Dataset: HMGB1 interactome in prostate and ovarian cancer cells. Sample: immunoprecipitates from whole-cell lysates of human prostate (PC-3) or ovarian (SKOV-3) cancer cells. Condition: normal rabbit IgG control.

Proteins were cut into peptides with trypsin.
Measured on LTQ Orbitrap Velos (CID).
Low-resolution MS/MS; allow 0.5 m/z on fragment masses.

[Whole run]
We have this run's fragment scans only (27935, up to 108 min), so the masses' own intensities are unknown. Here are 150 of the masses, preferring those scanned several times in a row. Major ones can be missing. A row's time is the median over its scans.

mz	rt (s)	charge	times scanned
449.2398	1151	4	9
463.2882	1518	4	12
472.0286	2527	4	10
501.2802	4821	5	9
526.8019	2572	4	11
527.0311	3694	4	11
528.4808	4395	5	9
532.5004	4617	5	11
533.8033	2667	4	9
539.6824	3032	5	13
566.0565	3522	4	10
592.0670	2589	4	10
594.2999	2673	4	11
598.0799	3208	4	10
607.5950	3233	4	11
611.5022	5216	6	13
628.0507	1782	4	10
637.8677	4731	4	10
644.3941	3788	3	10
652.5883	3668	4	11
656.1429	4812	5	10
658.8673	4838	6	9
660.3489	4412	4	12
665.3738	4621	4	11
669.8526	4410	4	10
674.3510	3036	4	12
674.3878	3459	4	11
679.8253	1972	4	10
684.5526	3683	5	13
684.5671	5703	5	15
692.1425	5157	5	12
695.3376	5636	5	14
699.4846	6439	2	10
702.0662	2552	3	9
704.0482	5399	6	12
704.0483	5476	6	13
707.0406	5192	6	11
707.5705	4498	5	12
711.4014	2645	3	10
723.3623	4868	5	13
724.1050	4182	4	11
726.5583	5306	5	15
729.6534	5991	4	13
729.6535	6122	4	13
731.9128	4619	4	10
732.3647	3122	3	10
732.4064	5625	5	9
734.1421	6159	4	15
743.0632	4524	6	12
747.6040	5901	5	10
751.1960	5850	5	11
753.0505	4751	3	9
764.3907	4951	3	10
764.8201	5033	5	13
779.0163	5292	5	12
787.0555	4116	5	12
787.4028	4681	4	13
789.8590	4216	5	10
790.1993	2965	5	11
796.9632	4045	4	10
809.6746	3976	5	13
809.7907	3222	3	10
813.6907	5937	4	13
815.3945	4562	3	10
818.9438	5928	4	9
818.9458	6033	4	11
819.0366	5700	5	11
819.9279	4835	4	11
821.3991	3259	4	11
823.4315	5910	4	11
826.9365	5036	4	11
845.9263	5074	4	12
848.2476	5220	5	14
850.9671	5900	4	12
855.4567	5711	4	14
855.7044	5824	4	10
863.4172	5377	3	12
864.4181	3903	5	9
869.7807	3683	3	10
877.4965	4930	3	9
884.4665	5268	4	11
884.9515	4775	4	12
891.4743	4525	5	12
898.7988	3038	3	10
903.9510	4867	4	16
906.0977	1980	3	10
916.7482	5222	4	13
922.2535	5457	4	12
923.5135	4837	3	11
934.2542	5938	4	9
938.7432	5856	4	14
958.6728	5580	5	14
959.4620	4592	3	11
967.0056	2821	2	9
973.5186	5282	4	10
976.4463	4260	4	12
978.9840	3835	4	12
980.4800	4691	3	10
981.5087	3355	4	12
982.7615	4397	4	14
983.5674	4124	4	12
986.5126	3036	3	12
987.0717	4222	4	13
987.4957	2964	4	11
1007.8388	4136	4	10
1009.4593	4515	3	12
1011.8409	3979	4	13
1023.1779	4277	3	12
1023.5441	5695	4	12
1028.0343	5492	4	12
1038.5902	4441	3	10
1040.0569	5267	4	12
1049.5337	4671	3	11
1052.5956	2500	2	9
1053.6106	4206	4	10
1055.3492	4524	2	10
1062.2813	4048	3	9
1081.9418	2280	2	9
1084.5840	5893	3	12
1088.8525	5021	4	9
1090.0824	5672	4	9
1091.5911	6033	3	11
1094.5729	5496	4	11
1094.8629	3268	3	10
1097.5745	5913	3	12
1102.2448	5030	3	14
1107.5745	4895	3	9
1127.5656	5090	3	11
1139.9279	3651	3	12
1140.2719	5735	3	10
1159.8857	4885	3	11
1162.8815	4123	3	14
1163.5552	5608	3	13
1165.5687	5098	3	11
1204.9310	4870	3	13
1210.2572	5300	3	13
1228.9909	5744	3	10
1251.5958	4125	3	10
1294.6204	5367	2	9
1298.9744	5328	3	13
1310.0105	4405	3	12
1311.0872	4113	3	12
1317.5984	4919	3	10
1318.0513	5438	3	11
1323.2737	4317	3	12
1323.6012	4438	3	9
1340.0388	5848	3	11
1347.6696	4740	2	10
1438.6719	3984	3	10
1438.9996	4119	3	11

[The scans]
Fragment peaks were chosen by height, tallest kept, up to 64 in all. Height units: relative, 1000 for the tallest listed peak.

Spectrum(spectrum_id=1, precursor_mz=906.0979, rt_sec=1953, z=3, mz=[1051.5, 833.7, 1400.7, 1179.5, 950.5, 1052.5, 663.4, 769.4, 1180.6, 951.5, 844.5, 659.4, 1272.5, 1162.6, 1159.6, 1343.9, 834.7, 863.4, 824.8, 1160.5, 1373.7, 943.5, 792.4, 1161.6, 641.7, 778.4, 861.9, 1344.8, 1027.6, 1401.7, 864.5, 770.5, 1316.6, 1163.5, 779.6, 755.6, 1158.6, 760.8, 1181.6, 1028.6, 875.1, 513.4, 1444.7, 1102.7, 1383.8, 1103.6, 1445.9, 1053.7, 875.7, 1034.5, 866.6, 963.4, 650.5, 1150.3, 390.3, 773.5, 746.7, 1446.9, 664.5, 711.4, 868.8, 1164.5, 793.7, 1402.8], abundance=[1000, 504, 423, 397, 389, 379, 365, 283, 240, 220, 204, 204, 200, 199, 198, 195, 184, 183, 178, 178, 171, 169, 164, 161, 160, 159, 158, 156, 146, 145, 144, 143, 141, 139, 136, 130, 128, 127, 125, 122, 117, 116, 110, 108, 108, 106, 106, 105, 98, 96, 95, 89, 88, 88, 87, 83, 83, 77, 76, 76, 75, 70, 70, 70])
Leading candidate: NNRQPYAVSELAGHQTSAESWGTGR
Match probability: 0.99
Source protein: Large ribosomal subunit protein uL4 (RPL4, P36578)
Annotated peaks: 1051.5 y(10), 833.7 b(15)++, 1400.7 b(13), 1179.5 y(11), 950.5 y(9), 1052.5 y(10) M+1, 663.4 y(6), 769.4 b(14)++, 1180.6 y(11) M+1, 951.5 y(9) M+1, 844.5 b(7), 1162.6 y(11)-NH3, 1159.6 b(10), 863.4 y(8), 1160.5 b(10) M+1, 1373.7 y(13), 943.5 b(8), 792.4 y(7), 1027.6 b(19)++, 1401.7 b(13) M+1, 1316.6 y(12), 1163.5 y(11)-NH3 M+1, 875.1 b(16)-H2O++, 513.4 b(4) or b(14)+++, 1444.7 y(14), 1102.7 y(21)++, 1445.9 y(14) M+1, 1034.5 y(10)-NH3, 390.3 y(4), 773.5 b(6), 664.5 y(6) M+1

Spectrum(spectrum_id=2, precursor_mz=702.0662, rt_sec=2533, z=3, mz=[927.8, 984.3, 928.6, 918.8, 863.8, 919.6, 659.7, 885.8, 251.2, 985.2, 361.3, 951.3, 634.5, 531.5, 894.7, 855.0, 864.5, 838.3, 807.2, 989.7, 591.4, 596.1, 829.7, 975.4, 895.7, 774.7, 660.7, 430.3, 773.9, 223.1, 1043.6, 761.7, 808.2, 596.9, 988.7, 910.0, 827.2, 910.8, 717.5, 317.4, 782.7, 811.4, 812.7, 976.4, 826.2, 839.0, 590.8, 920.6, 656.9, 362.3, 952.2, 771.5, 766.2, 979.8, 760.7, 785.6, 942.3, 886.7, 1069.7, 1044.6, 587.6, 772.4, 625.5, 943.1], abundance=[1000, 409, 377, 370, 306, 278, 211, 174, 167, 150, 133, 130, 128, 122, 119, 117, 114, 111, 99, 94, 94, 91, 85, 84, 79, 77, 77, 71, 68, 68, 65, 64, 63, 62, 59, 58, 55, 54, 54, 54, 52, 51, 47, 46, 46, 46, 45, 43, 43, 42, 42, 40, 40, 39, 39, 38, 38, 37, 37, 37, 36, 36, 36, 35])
Leading candidate: HLQLAIRNDEELNKLLGK
Match probability: 0.99
Source protein: Histone H2A type 1-H (H2AC12, Q96KK5) (or a close relative)
Annotated peaks: 927.8 y(16)++, 984.3 y(17)++, 863.8 y(15)++, 251.2 b(2), 361.3 b(3)-H2O, 951.3 b(16)++, 634.5 b(16)+++, 531.5 b(9)++, 894.7 b(15)++, 855.0 y(15)-NH3++ or y(15)-H2O++, 838.3 b(14)++, 807.2 y(14)++, 596.1 b(10)++, 430.3 y(4), 773.9 b(13)++, 223.1 a(2), 362.3 b(3)-H2O M+1, 771.5 y(13)++, 979.8 b(17)++, 785.6 y(7)

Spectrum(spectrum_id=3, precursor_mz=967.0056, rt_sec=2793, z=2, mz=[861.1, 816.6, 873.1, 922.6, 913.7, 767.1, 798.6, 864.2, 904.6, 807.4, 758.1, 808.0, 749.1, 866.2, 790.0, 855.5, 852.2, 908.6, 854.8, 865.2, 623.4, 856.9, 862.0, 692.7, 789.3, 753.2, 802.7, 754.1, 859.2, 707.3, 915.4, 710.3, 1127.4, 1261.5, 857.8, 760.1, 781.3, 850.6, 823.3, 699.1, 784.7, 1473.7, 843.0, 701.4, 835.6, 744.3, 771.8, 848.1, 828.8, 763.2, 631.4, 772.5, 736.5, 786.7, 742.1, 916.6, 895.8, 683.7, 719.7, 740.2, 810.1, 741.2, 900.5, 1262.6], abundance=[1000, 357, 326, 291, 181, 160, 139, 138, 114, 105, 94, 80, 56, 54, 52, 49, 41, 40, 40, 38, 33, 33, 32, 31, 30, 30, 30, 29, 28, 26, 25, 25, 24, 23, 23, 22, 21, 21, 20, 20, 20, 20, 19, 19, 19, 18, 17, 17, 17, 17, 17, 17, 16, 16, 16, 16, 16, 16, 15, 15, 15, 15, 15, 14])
Leading candidate: VLPPNWKYESSTASALVA
Match probability: 0.99
Source protein: Small ribosomal subunit protein uS15 (RPS13, P62277)
Annotated peaks: 861.1 y(16)++, 816.6 b(15)++, 873.1 b(16)++, 922.6 b(17)++, 913.7 b(17)-H2O++, 864.2 b(16)-H2O++, 807.4 a(7) or b(15)-H2O++, 707.3 b(6), 1127.4 b(9)

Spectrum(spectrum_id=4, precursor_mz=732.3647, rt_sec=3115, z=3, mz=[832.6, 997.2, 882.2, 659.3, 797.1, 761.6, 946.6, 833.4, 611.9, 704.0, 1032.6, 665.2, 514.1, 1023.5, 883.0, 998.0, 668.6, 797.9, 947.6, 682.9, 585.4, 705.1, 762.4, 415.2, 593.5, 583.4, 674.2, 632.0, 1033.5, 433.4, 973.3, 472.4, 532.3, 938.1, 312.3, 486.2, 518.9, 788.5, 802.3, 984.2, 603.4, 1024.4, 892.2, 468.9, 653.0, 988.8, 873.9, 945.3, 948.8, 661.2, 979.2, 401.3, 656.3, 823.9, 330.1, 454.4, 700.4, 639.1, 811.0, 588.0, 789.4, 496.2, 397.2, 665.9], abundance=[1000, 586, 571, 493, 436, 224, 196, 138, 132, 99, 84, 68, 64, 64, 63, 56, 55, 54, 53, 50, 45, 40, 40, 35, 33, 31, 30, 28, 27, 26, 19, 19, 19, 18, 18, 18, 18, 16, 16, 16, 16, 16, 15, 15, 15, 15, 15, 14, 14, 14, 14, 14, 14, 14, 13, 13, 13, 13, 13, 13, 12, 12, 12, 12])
Leading candidate: MATEVAADALGEEWKGYVVR
Match probability: 0.99
Source protein: Small ribosomal subunit protein eS6 (RPS6, P62753)
Annotated peaks: 832.6 y(15)++, 997.2 y(18)++, 882.2 y(16)++, 659.3 y(18)-H2O+++ or y(11)-H2O++, 797.1 y(14)++, 761.6 y(13)++, 946.6 y(17)++, 611.9 y(10)++, 704.0 y(12)++, 1032.6 y(19)++, 665.2 y(18)+++, 514.1 b(5)-H2O, 1023.5 y(19)-H2O++, 668.6 y(11)++, 585.4 b(6)-H2O, 415.2 b(4)-H2O, 593.5 y(5), 583.4 y(9)++, 674.2 b(7)

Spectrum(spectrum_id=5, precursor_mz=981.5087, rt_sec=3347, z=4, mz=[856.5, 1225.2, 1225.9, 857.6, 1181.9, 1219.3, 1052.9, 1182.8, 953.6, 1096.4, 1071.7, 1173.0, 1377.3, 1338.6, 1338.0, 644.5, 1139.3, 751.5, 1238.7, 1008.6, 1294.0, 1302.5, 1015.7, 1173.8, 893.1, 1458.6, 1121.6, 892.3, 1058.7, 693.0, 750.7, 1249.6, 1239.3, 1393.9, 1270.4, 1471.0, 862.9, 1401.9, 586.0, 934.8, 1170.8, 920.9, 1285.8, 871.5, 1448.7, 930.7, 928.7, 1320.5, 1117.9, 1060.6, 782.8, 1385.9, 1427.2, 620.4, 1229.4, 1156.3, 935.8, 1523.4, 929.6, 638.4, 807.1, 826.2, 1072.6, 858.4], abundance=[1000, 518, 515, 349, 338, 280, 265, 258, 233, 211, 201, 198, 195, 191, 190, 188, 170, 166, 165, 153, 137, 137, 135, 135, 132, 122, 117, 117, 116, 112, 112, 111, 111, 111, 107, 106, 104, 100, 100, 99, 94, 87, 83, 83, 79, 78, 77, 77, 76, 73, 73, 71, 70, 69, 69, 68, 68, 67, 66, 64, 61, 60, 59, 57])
Leading candidate: LHEEEIQELQAQIQEQHVQIDVDVSKPDLTAALR
Match probability: 0.99
Source protein: Vimentin (VIM, P08670)
Annotated peaks: 856.5 y(8), 1225.2 y(32)+++, 857.6 y(8) M+1, 1181.9 y(21)++, 1071.7 y(10), 1377.3 b(23)++, 1338.0 y(24)++, 644.5 y(6), 1139.3 y(30)+++, 751.5 b(6), 1238.7 y(22)++, 1008.6 b(8), 1302.5 y(23)++, 1015.7 y(27)+++, 1458.6 y(26)++, 1121.6 b(9), 892.3 y(24)+++, 693.0 y(13)++, 750.7 y(14)++, 1249.6 b(10), 1270.4 b(21)++, 1401.9 y(25)++, 586.0 y(11)++, 1170.8 y(11), 920.9 y(17)++, 1285.8 y(12), 1448.7 b(12), 1117.9 y(20)++, 620.4 b(5)-H2O, 1229.4 y(22)-H2O++, 1156.3 b(19)++, 638.4 b(5), 807.1 y(15)++, 826.2 y(22)+++, 1072.6 y(10) M+1

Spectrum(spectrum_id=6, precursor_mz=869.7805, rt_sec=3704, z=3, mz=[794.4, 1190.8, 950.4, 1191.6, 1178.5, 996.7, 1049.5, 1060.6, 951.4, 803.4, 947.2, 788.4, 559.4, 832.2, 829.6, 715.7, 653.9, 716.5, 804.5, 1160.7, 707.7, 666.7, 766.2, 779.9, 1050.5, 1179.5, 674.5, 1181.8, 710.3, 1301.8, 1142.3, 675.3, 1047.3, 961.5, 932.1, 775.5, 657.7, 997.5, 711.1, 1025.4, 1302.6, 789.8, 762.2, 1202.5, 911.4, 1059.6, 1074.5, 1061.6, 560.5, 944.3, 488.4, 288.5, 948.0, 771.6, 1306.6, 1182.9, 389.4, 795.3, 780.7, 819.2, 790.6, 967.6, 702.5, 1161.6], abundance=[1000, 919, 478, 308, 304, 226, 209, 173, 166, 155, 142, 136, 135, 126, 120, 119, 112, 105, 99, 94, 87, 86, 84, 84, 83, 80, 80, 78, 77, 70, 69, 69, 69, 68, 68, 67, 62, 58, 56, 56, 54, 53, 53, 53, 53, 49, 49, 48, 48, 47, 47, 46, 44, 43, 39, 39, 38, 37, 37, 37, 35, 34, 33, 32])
Leading candidate: NLPYKVTQDELKEVFEDAAEIR
Match probability: 0.99
Source protein: Nucleolin (NCL, P19338)
Annotated peaks: 794.4 y(20)+++, 1190.8 y(20)++, 950.4 y(8), 1178.5 y(10), 996.7 y(17)++, 1049.5 y(9), 1060.6 y(18)++ or b(18)++, 951.4 y(8) M+1, 803.4 y(7), 947.2 y(16)++, 559.4 y(5), 832.2 y(14)++ or y(21)+++, 829.6 b(14)++, 715.7 b(12)++, 653.9 y(11)++, 804.5 y(7) M+1, 1160.7 b(20)++, 707.7 y(18)+++ or b(18)+++, 779.9 b(13)++, 1050.5 y(9) M+1, 1179.5 y(10) M+1, 674.5 y(6), 710.3 y(12)++, 1301.8 b(11), 1302.6 b(11) M+1, 1059.6 b(9), 560.5 y(5) M+1, 1306.6 y(11), 967.6 b(16)++

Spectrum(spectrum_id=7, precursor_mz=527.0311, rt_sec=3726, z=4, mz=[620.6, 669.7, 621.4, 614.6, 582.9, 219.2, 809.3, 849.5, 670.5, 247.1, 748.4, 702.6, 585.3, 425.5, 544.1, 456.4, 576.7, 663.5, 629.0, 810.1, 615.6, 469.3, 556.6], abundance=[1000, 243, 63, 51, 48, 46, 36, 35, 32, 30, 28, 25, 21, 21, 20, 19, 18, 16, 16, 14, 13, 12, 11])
Leading candidate: VFLENVIRDAVTYTEHAK
Match probability: 0.99
Source protein: Histone H4 (H4C1, P62805)
Annotated peaks: 620.6 y(16)+++, 669.7 y(17)+++, 582.9 y(15)+++, 219.2 a(2), 809.3 y(14)++, 849.5 y(7), 247.1 b(2), 748.4 y(6)

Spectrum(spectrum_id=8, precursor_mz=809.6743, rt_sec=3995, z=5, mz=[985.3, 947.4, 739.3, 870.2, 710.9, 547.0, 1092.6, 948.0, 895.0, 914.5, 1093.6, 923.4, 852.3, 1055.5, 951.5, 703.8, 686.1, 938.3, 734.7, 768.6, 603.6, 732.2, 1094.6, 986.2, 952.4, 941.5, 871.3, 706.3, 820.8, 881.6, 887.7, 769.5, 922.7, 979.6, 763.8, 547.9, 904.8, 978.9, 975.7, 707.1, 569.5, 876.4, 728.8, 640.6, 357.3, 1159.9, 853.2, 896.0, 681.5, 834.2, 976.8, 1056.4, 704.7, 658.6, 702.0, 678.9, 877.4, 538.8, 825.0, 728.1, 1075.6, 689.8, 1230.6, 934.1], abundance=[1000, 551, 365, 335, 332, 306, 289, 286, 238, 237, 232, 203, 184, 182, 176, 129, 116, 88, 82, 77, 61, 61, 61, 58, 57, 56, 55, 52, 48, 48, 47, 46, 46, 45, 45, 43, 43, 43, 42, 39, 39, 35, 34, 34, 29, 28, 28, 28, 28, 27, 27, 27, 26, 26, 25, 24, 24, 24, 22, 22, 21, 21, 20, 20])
Leading candidate: HLQLAIRNDEELNKLLGRVTIAQGGVLPNIQAVLLPK
Match probability: 0.90
Source protein: Histone H2A type 1-C (H2AC6, Q93077) (or a close relative)
Annotated peaks: 985.3 b(27)+++, 947.4 b(26)+++, 547.0 y(10)++, 1092.6 y(10), 895.0 b(15)++, 914.5 b(25)+++, 1093.6 y(10) M+1, 1055.5 b(29)+++, 951.5 b(16)++, 768.6 y(7), 881.6 y(8), 769.5 y(7) M+1, 569.5 y(5), 640.6 y(6), 357.3 y(3), 1075.6 y(10)-NH3

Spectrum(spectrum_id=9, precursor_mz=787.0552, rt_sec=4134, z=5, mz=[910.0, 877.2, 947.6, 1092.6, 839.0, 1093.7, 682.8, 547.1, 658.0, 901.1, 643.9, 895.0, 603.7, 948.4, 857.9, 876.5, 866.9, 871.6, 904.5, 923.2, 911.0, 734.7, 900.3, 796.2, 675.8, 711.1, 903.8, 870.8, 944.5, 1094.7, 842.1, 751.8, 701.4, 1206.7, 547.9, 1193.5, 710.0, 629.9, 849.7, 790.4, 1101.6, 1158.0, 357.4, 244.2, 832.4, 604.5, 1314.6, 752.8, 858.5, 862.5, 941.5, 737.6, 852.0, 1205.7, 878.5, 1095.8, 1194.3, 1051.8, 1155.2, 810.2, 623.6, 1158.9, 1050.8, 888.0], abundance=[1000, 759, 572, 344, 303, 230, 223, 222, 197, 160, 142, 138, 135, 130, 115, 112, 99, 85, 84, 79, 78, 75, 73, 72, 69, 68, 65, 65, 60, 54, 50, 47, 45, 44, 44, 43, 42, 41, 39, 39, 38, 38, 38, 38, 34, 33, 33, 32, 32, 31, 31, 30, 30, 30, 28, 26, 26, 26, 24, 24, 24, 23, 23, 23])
Leading candidate: HLQLAVRNDEELNKLLGGVTIAQGGVLPNIQAVLLPK
Match probability: 0.90
Source protein: Histone H2A type 2-B (H2AC21, Q8IUE6)
Annotated peaks: 947.6 b(27)+++, 1092.6 y(10), 1093.7 y(10) M+1, 547.1 y(10)++, 603.7 y(11)++, 857.9 b(24)+++, 876.5 y(26)+++ or b(25)+++, 904.5 a(8), 1193.5 b(22)++, 357.4 y(3), 244.2 y(2), 1205.7 y(11), 1050.8 b(19)++

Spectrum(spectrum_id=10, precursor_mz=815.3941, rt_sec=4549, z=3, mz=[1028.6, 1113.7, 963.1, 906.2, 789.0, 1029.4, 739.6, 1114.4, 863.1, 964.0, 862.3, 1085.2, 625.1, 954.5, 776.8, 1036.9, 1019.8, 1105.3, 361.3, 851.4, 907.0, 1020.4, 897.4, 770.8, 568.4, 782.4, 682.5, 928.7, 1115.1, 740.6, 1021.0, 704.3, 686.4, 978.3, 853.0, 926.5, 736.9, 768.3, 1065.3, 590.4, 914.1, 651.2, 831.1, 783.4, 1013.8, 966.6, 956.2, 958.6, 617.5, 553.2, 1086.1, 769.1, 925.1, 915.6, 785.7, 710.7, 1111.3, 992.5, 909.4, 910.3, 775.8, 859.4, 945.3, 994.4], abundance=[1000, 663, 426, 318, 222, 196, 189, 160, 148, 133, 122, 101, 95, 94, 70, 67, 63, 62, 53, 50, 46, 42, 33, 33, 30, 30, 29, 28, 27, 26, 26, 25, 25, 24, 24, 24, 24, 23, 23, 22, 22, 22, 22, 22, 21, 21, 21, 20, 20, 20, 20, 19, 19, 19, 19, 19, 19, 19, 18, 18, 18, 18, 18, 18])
Leading candidate: AM[+15.9949]GIMNSFVNDIFERIAGEASR
Match probability: 0.99
Source protein: Histone H2B type 1-M (H2BC14, Q99879) (or a close relative)
Annotated peaks: 1028.6 y(18)++, 1113.7 y(20)++, 963.1 y(17)++, 906.2 y(16)++, 789.0 y(14)++, 739.6 y(13)++, 862.3 y(15)++ or b(15)-H2O++, 1085.2 y(19)++, 625.1 y(11)++, 851.4 b(8)-NH3, 682.5 y(12)++, 704.3 b(7)-NH3

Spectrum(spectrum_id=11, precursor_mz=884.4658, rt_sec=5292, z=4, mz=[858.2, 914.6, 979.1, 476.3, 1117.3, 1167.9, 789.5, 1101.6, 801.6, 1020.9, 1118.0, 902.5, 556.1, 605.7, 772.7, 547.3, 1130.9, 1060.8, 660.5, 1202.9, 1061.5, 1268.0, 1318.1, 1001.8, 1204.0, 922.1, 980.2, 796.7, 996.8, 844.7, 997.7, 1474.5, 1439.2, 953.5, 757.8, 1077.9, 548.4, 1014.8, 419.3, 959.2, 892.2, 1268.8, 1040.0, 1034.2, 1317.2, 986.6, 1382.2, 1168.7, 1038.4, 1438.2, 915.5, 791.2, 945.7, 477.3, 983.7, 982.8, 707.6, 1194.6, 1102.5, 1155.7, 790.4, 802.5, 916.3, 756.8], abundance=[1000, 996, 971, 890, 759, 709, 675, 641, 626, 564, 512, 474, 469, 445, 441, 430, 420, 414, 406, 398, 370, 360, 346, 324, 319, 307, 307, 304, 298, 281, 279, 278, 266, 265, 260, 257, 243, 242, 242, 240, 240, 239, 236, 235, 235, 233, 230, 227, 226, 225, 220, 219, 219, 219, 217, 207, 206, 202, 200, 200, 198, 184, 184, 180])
Leading candidate: TTSHGRVGATAAVYSAAILEYLTAEVLELAGNASK
Match probability: 0.99
Source protein: Histone H2A.Z (H2AZ1, P0C0S5) (or a close relative)
Annotated peaks: 858.2 b(18)++, 914.6 b(19)++, 979.1 b(20)++, 476.3 y(5), 1117.3 b(22)++, 1167.9 b(23)++, 789.5 y(8), 1101.6 b(33)+++, 801.6 b(17)++, 1020.9 b(30)+++, 902.5 y(9), 556.1 b(12)++, 605.7 b(13)++, 547.3 y(6), 1130.9 y(11), 1060.8 b(21)++, 660.5 y(7), 1268.0 b(25)++, 1001.8 y(10), 1077.9 b(32)+++, 419.3 y(4), 1040.0 b(31)+++, 1317.2 b(26)++, 1438.2 b(28)++, 477.3 y(5) M+1, 983.7 y(10)-H2O, 707.6 b(21)+++, 790.4 y(8) M+1

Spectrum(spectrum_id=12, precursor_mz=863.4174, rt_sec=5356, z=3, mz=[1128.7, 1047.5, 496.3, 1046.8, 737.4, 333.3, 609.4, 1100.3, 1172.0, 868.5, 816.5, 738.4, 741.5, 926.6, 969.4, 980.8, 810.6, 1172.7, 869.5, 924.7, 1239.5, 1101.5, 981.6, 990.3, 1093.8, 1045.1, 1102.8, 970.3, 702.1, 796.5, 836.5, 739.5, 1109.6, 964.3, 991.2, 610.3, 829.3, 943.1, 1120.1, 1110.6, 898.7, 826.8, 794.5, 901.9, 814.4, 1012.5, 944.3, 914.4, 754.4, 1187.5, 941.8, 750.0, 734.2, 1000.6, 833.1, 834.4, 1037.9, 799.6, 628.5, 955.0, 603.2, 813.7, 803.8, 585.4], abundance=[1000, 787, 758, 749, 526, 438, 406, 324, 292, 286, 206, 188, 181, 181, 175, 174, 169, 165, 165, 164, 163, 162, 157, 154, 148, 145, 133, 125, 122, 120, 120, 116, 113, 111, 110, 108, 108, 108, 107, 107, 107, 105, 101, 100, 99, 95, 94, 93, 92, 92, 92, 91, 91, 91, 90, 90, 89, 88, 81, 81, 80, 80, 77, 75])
Leading candidate: GVDLDQLLDMSYEQLMQLYSAR
Match probability: 0.99
Source protein: Small ribosomal subunit protein uS19 (RPS15, P62841)
Annotated peaks: 1128.7 b(19)++, 1047.5 b(18)++, 496.3 y(4), 737.4 y(6), 333.3 y(3), 609.4 y(5), 1100.3 b(10), 1172.0 b(20)++, 868.5 y(7), 738.4 y(6) M+1, 741.5 b(7), 926.6 b(16)++, 969.4 b(9), 810.6 y(13)++, 869.5 y(7) M+1, 924.7 y(15)++, 1101.5 b(10) M+1, 1045.1 y(17)++, 1102.8 y(18)++, 970.3 b(9) M+1, 836.5 b(8)-H2O, 1109.6 y(9), 610.3 y(5) M+1, 1187.5 b(11), 628.5 b(6), 585.4 b(11)-H2O++

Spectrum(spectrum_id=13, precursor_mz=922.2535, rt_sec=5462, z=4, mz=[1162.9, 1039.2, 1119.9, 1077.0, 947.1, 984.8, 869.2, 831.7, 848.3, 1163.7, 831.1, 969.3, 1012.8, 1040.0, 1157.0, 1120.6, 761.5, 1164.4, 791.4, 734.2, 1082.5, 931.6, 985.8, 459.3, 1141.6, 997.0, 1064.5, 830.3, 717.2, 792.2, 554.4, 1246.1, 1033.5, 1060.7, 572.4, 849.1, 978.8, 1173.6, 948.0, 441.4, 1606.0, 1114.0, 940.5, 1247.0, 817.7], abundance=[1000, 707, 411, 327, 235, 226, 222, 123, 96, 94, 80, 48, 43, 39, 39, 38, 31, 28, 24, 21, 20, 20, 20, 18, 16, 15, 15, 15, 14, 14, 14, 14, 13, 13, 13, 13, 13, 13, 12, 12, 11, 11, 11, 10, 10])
Leading candidate: SLEEIYLFSLPIKESEIIDFFLGASLKDEVLK
Match probability: 0.99
Source protein: Small ribosomal subunit protein uS5 (RPS2, P15880)
Annotated peaks: 1162.9 y(30)+++, 1039.2 y(27)+++, 1119.9 y(29)+++, 1077.0 y(19)++, 947.1 y(25)+++, 984.8 y(26)+++, 869.2 y(23)+++, 848.3 b(7) or y(15)++, 831.1 y(22)+++, 969.3 y(17)++, 1012.8 y(18)++, 791.4 y(14)++, 734.2 y(13)++, 1082.5 b(9), 931.6 y(8)

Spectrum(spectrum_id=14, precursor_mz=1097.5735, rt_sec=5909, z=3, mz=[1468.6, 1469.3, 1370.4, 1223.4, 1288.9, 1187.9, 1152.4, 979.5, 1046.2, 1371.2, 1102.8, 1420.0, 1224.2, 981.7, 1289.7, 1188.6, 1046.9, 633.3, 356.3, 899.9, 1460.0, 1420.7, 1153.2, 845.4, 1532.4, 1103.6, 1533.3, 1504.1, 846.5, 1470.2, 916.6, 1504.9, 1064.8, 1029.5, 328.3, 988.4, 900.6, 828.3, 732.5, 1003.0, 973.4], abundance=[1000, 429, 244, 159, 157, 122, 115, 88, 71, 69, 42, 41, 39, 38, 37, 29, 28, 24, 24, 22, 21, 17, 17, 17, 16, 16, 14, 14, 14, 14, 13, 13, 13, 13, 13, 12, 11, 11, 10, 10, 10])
Leading candidate: VGAGAPVYMAAVLEYLTAEILELAGNAARDNK
Match probability: 0.99
Source protein: Histone H2A type 2-A (H2AC18, Q6FI13) (or a close relative)
Annotated peaks: 1468.6 y(27)++, 1370.4 y(25)++, 1223.4 y(23)++, 1288.9 y(24)++, 1187.9 y(22)++, 1152.4 y(21)++, 979.5 y(27)+++, 1046.2 y(19)++, 1102.8 y(20)++, 1420.0 y(26)++, 981.7 y(18)++, 1188.6 b(23)++, 356.3 b(5), 899.9 y(17)++

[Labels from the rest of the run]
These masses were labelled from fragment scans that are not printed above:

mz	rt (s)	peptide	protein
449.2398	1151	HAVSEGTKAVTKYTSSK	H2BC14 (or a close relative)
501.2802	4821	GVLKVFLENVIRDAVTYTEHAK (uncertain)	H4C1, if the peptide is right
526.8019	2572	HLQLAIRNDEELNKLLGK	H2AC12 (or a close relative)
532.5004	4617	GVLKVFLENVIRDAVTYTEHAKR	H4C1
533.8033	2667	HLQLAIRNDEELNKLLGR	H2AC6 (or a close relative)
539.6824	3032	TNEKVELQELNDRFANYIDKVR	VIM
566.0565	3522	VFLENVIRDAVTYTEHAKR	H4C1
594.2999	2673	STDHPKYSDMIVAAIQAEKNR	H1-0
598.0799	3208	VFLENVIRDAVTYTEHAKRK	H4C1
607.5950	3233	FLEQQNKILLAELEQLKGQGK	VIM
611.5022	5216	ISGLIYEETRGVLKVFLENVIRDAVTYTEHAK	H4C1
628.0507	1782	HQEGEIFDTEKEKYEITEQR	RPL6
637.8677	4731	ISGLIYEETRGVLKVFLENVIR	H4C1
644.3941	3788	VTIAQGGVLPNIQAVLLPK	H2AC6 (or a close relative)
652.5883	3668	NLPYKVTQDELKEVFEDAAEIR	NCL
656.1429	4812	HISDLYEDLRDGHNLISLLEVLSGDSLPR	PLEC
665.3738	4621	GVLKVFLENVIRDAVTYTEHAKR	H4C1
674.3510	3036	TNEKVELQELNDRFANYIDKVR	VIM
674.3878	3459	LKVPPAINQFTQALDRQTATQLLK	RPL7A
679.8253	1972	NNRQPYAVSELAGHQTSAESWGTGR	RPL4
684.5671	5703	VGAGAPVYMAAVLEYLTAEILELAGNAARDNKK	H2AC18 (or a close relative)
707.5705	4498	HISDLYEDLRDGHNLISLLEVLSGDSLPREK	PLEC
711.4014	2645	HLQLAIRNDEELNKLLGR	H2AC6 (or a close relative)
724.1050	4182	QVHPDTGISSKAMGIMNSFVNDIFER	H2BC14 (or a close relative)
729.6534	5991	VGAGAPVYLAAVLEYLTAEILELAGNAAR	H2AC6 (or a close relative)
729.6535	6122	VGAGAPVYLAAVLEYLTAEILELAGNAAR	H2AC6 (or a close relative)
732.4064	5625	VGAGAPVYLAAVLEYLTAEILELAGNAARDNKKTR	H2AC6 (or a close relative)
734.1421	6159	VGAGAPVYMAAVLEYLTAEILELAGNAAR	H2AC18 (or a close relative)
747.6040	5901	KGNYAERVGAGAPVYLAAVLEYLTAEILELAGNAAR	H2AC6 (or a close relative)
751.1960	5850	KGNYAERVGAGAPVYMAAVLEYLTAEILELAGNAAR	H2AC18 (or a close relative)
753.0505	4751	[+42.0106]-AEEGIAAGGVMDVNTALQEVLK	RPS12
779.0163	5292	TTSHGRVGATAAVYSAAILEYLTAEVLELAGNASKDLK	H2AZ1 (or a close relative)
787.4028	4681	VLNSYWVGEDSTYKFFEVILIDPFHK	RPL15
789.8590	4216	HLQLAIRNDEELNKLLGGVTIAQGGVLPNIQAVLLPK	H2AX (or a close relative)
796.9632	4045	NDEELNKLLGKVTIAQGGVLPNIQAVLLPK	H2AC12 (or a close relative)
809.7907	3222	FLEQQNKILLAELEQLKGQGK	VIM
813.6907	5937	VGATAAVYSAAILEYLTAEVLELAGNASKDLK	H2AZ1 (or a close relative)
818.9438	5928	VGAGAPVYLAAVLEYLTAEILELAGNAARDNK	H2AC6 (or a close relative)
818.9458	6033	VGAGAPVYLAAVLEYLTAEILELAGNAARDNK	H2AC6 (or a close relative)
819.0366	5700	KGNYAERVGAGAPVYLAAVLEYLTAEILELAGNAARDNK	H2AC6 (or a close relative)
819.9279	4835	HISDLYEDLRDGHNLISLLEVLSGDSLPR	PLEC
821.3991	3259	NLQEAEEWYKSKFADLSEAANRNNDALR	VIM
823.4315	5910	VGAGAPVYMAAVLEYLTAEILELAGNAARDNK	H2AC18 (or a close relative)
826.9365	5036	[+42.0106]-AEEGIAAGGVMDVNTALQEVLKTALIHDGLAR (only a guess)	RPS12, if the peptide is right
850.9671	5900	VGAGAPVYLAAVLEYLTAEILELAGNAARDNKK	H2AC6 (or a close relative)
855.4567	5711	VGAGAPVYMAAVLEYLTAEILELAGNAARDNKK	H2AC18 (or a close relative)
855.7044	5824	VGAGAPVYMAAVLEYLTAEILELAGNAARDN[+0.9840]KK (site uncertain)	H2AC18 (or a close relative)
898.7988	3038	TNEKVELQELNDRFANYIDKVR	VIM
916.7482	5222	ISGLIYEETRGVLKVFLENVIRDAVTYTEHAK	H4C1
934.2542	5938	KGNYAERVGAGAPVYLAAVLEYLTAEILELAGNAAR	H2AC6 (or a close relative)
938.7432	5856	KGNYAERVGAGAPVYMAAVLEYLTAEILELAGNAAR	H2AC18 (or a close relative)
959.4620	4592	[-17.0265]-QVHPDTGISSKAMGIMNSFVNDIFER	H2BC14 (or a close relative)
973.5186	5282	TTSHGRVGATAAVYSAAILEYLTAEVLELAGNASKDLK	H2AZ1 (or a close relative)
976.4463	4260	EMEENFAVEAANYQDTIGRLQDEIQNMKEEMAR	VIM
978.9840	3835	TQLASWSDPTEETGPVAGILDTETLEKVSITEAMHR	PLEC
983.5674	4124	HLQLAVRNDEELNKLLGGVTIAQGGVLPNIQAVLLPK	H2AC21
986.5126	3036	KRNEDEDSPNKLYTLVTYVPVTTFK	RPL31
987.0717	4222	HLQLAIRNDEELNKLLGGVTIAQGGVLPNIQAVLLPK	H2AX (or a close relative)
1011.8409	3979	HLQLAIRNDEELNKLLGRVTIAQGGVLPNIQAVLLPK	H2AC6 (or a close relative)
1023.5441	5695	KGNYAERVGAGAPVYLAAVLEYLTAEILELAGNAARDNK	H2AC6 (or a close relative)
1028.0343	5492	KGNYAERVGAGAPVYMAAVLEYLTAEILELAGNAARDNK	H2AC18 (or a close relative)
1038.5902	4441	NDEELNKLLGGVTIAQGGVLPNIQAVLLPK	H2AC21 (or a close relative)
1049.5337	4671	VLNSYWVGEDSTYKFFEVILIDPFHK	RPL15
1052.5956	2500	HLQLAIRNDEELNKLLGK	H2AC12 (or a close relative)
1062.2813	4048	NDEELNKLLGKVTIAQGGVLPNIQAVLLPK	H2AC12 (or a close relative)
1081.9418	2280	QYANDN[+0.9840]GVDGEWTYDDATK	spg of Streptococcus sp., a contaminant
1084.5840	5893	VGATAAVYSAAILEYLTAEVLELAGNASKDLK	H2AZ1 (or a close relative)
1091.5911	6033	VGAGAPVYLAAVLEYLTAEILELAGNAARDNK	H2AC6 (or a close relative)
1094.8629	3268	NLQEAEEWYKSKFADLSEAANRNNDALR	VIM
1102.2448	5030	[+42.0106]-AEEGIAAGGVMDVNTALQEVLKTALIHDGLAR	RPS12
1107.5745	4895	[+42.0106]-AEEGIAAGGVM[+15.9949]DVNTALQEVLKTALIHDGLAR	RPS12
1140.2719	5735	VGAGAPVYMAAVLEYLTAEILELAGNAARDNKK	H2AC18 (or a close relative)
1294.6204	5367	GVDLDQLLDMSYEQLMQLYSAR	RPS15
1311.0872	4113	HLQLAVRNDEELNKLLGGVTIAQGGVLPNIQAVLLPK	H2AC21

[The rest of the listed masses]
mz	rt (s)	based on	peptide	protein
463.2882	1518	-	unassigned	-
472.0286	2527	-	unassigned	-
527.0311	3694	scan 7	VFLENVIRDAVTYTEHAK	H4C1
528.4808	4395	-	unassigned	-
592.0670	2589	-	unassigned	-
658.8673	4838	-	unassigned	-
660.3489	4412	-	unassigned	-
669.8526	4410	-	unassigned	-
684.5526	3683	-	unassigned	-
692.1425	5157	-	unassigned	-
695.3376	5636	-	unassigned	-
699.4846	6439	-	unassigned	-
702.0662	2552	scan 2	HLQLAIRNDEELNKLLGK	H2AC12 (or a close relative)
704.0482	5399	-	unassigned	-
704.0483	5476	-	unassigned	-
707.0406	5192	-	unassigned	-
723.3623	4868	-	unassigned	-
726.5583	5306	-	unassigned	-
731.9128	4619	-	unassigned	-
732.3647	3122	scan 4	MATEVAADALGEEWKGYVVR	RPS6
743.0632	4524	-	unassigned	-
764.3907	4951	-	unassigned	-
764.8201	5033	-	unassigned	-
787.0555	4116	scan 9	HLQLAVRNDEELNKLLGGVTIAQGGVLPNIQAVLLPK	H2AC21
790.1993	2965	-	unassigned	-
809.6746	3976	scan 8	HLQLAIRNDEELNKLLGRVTIAQGGVLPNIQAVLLPK	H2AC6 (or a close relative)
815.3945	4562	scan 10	AM[+15.9949]GIMNSFVNDIFERIAGEASR	H2BC14 (or a close relative)
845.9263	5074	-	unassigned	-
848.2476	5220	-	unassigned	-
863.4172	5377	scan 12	GVDLDQLLDMSYEQLMQLYSAR	RPS15
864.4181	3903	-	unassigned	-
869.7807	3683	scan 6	NLPYKVTQDELKEVFEDAAEIR	NCL
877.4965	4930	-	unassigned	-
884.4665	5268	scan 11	TTSHGRVGATAAVYSAAILEYLTAEVLELAGNASK	H2AZ1 (or a close relative)
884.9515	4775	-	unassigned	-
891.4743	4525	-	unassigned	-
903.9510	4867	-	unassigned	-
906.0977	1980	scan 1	NNRQPYAVSELAGHQTSAESWGTGR	RPL4
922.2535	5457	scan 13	SLEEIYLFSLPIKESEIIDFFLGASLKDEVLK	RPS2
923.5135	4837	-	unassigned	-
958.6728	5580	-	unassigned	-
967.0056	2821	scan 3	VLPPNWKYESSTASALVA	RPS13
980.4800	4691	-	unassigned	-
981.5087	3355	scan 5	LHEEEIQELQAQIQEQHVQIDVDVSKPDLTAALR	VIM
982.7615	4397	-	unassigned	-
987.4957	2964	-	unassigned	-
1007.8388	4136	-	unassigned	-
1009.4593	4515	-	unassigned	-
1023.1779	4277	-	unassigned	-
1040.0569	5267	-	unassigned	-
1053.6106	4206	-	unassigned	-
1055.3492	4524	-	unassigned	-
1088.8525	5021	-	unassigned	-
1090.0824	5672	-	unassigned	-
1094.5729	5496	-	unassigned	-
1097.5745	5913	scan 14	VGAGAPVYMAAVLEYLTAEILELAGNAARDNK	H2AC18 (or a close relative)
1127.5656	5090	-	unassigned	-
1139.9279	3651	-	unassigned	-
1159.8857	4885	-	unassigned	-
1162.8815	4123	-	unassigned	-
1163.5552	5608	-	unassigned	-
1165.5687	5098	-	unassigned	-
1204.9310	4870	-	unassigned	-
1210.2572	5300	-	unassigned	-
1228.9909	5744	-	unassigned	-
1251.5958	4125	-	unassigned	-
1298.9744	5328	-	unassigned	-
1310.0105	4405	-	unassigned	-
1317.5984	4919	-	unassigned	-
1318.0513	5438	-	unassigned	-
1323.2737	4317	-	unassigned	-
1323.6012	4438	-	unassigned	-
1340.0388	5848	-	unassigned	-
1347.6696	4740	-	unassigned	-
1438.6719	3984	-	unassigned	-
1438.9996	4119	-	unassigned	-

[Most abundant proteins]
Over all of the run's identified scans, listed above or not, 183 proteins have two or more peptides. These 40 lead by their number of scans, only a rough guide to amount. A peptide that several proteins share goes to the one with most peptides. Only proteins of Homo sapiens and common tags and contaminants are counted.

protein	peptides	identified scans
Vimentin (VIM, P08670)	90	835
Plectin (PLEC, Q15149)	169	626
Histone H2A type 1-C (H2AC6, Q93077) (or a close relative)	45	610
Histone H4 (H4C1, P62805)	42	556
Histone H2B type 1-M (H2BC14, Q99879)	37	520
Histone H2A type 1-H (H2AC12, Q96KK5) (or a close relative)	5	510
Histone H2A type 2-A (H2AC18, Q6FI13) (or a close relative)	11	309
Large ribosomal subunit protein uL3 (RPL3, P39023)	36	299
Nucleolin (NCL, P19338)	37	297
Histone H3.1 (H3C1, P68431)	19	225
Immunoglobulin G-binding protein G (spg, P06654, Streptococcus sp.), a common contaminant	26	214
Large ribosomal subunit protein uL4 (RPL4, P36578)	32	209
Large ribosomal subunit protein eL8 (RPL7A, P62424)	30	193
Histone H2A.Z (H2AZ1, P0C0S5) (or a close relative)	13	185
Histone H3.2 (H3C15, Q71DI3)	3	180
Small ribosomal subunit protein uS5 (RPS2, P15880)	26	170
Large ribosomal subunit protein uL30 (RPL7, P18124)	33	163
Small ribosomal subunit protein eS1 (RPS3A, P61247)	30	161
Small ribosomal subunit protein uS3 (RPS3, P23396)	28	158
Large ribosomal subunit protein eL6 (RPL6, Q02878)	27	153
Small ribosomal subunit protein eS7 (RPS7, P62081)	21	152
Nucleophosmin (NPM1, P06748)	16	144
Small ribosomal subunit protein uS15 (RPS13, P62277)	27	135
Small ribosomal subunit protein eS8 (RPS8, P62241)	31	128
Small ribosomal subunit protein eS4, X isoform (RPS4X, P62701)	27	120
Large ribosomal subunit protein eL18 (RPL18, Q07020)	11	114
Small ribosomal subunit protein eS6 (RPS6, P62753)	19	113
Small ribosomal subunit protein uS19 (RPS15, P62841)	9	109
Small ribosomal subunit protein eS19 (RPS19, P39019)	18	106
Large ribosomal subunit protein uL1 (RPL10A, P62906)	18	101
Large ribosomal subunit protein uL16 (RPL10, P27635)	18	98
Small ribosomal subunit protein uS13 (RPS18, P62269)	19	97
Large ribosomal subunit protein uL10 (RPLP0, P05388)	15	96
Large ribosomal subunit protein eL13 (RPL13, P26373)	25	94
Large ribosomal subunit protein uL18 (RPL5, P46777)	18	94
Histone H1.4 (H1-4, P10412)	16	94
Large ribosomal subunit protein uL6 (RPL9, P32969)	12	94
Small ribosomal subunit protein uS9 (RPS16, P62249)	22	91
Small ribosomal subunit protein uS7 (RPS5, P46782)	17	91
Small ribosomal subunit protein uS12 (RPS23, P62266)	14	89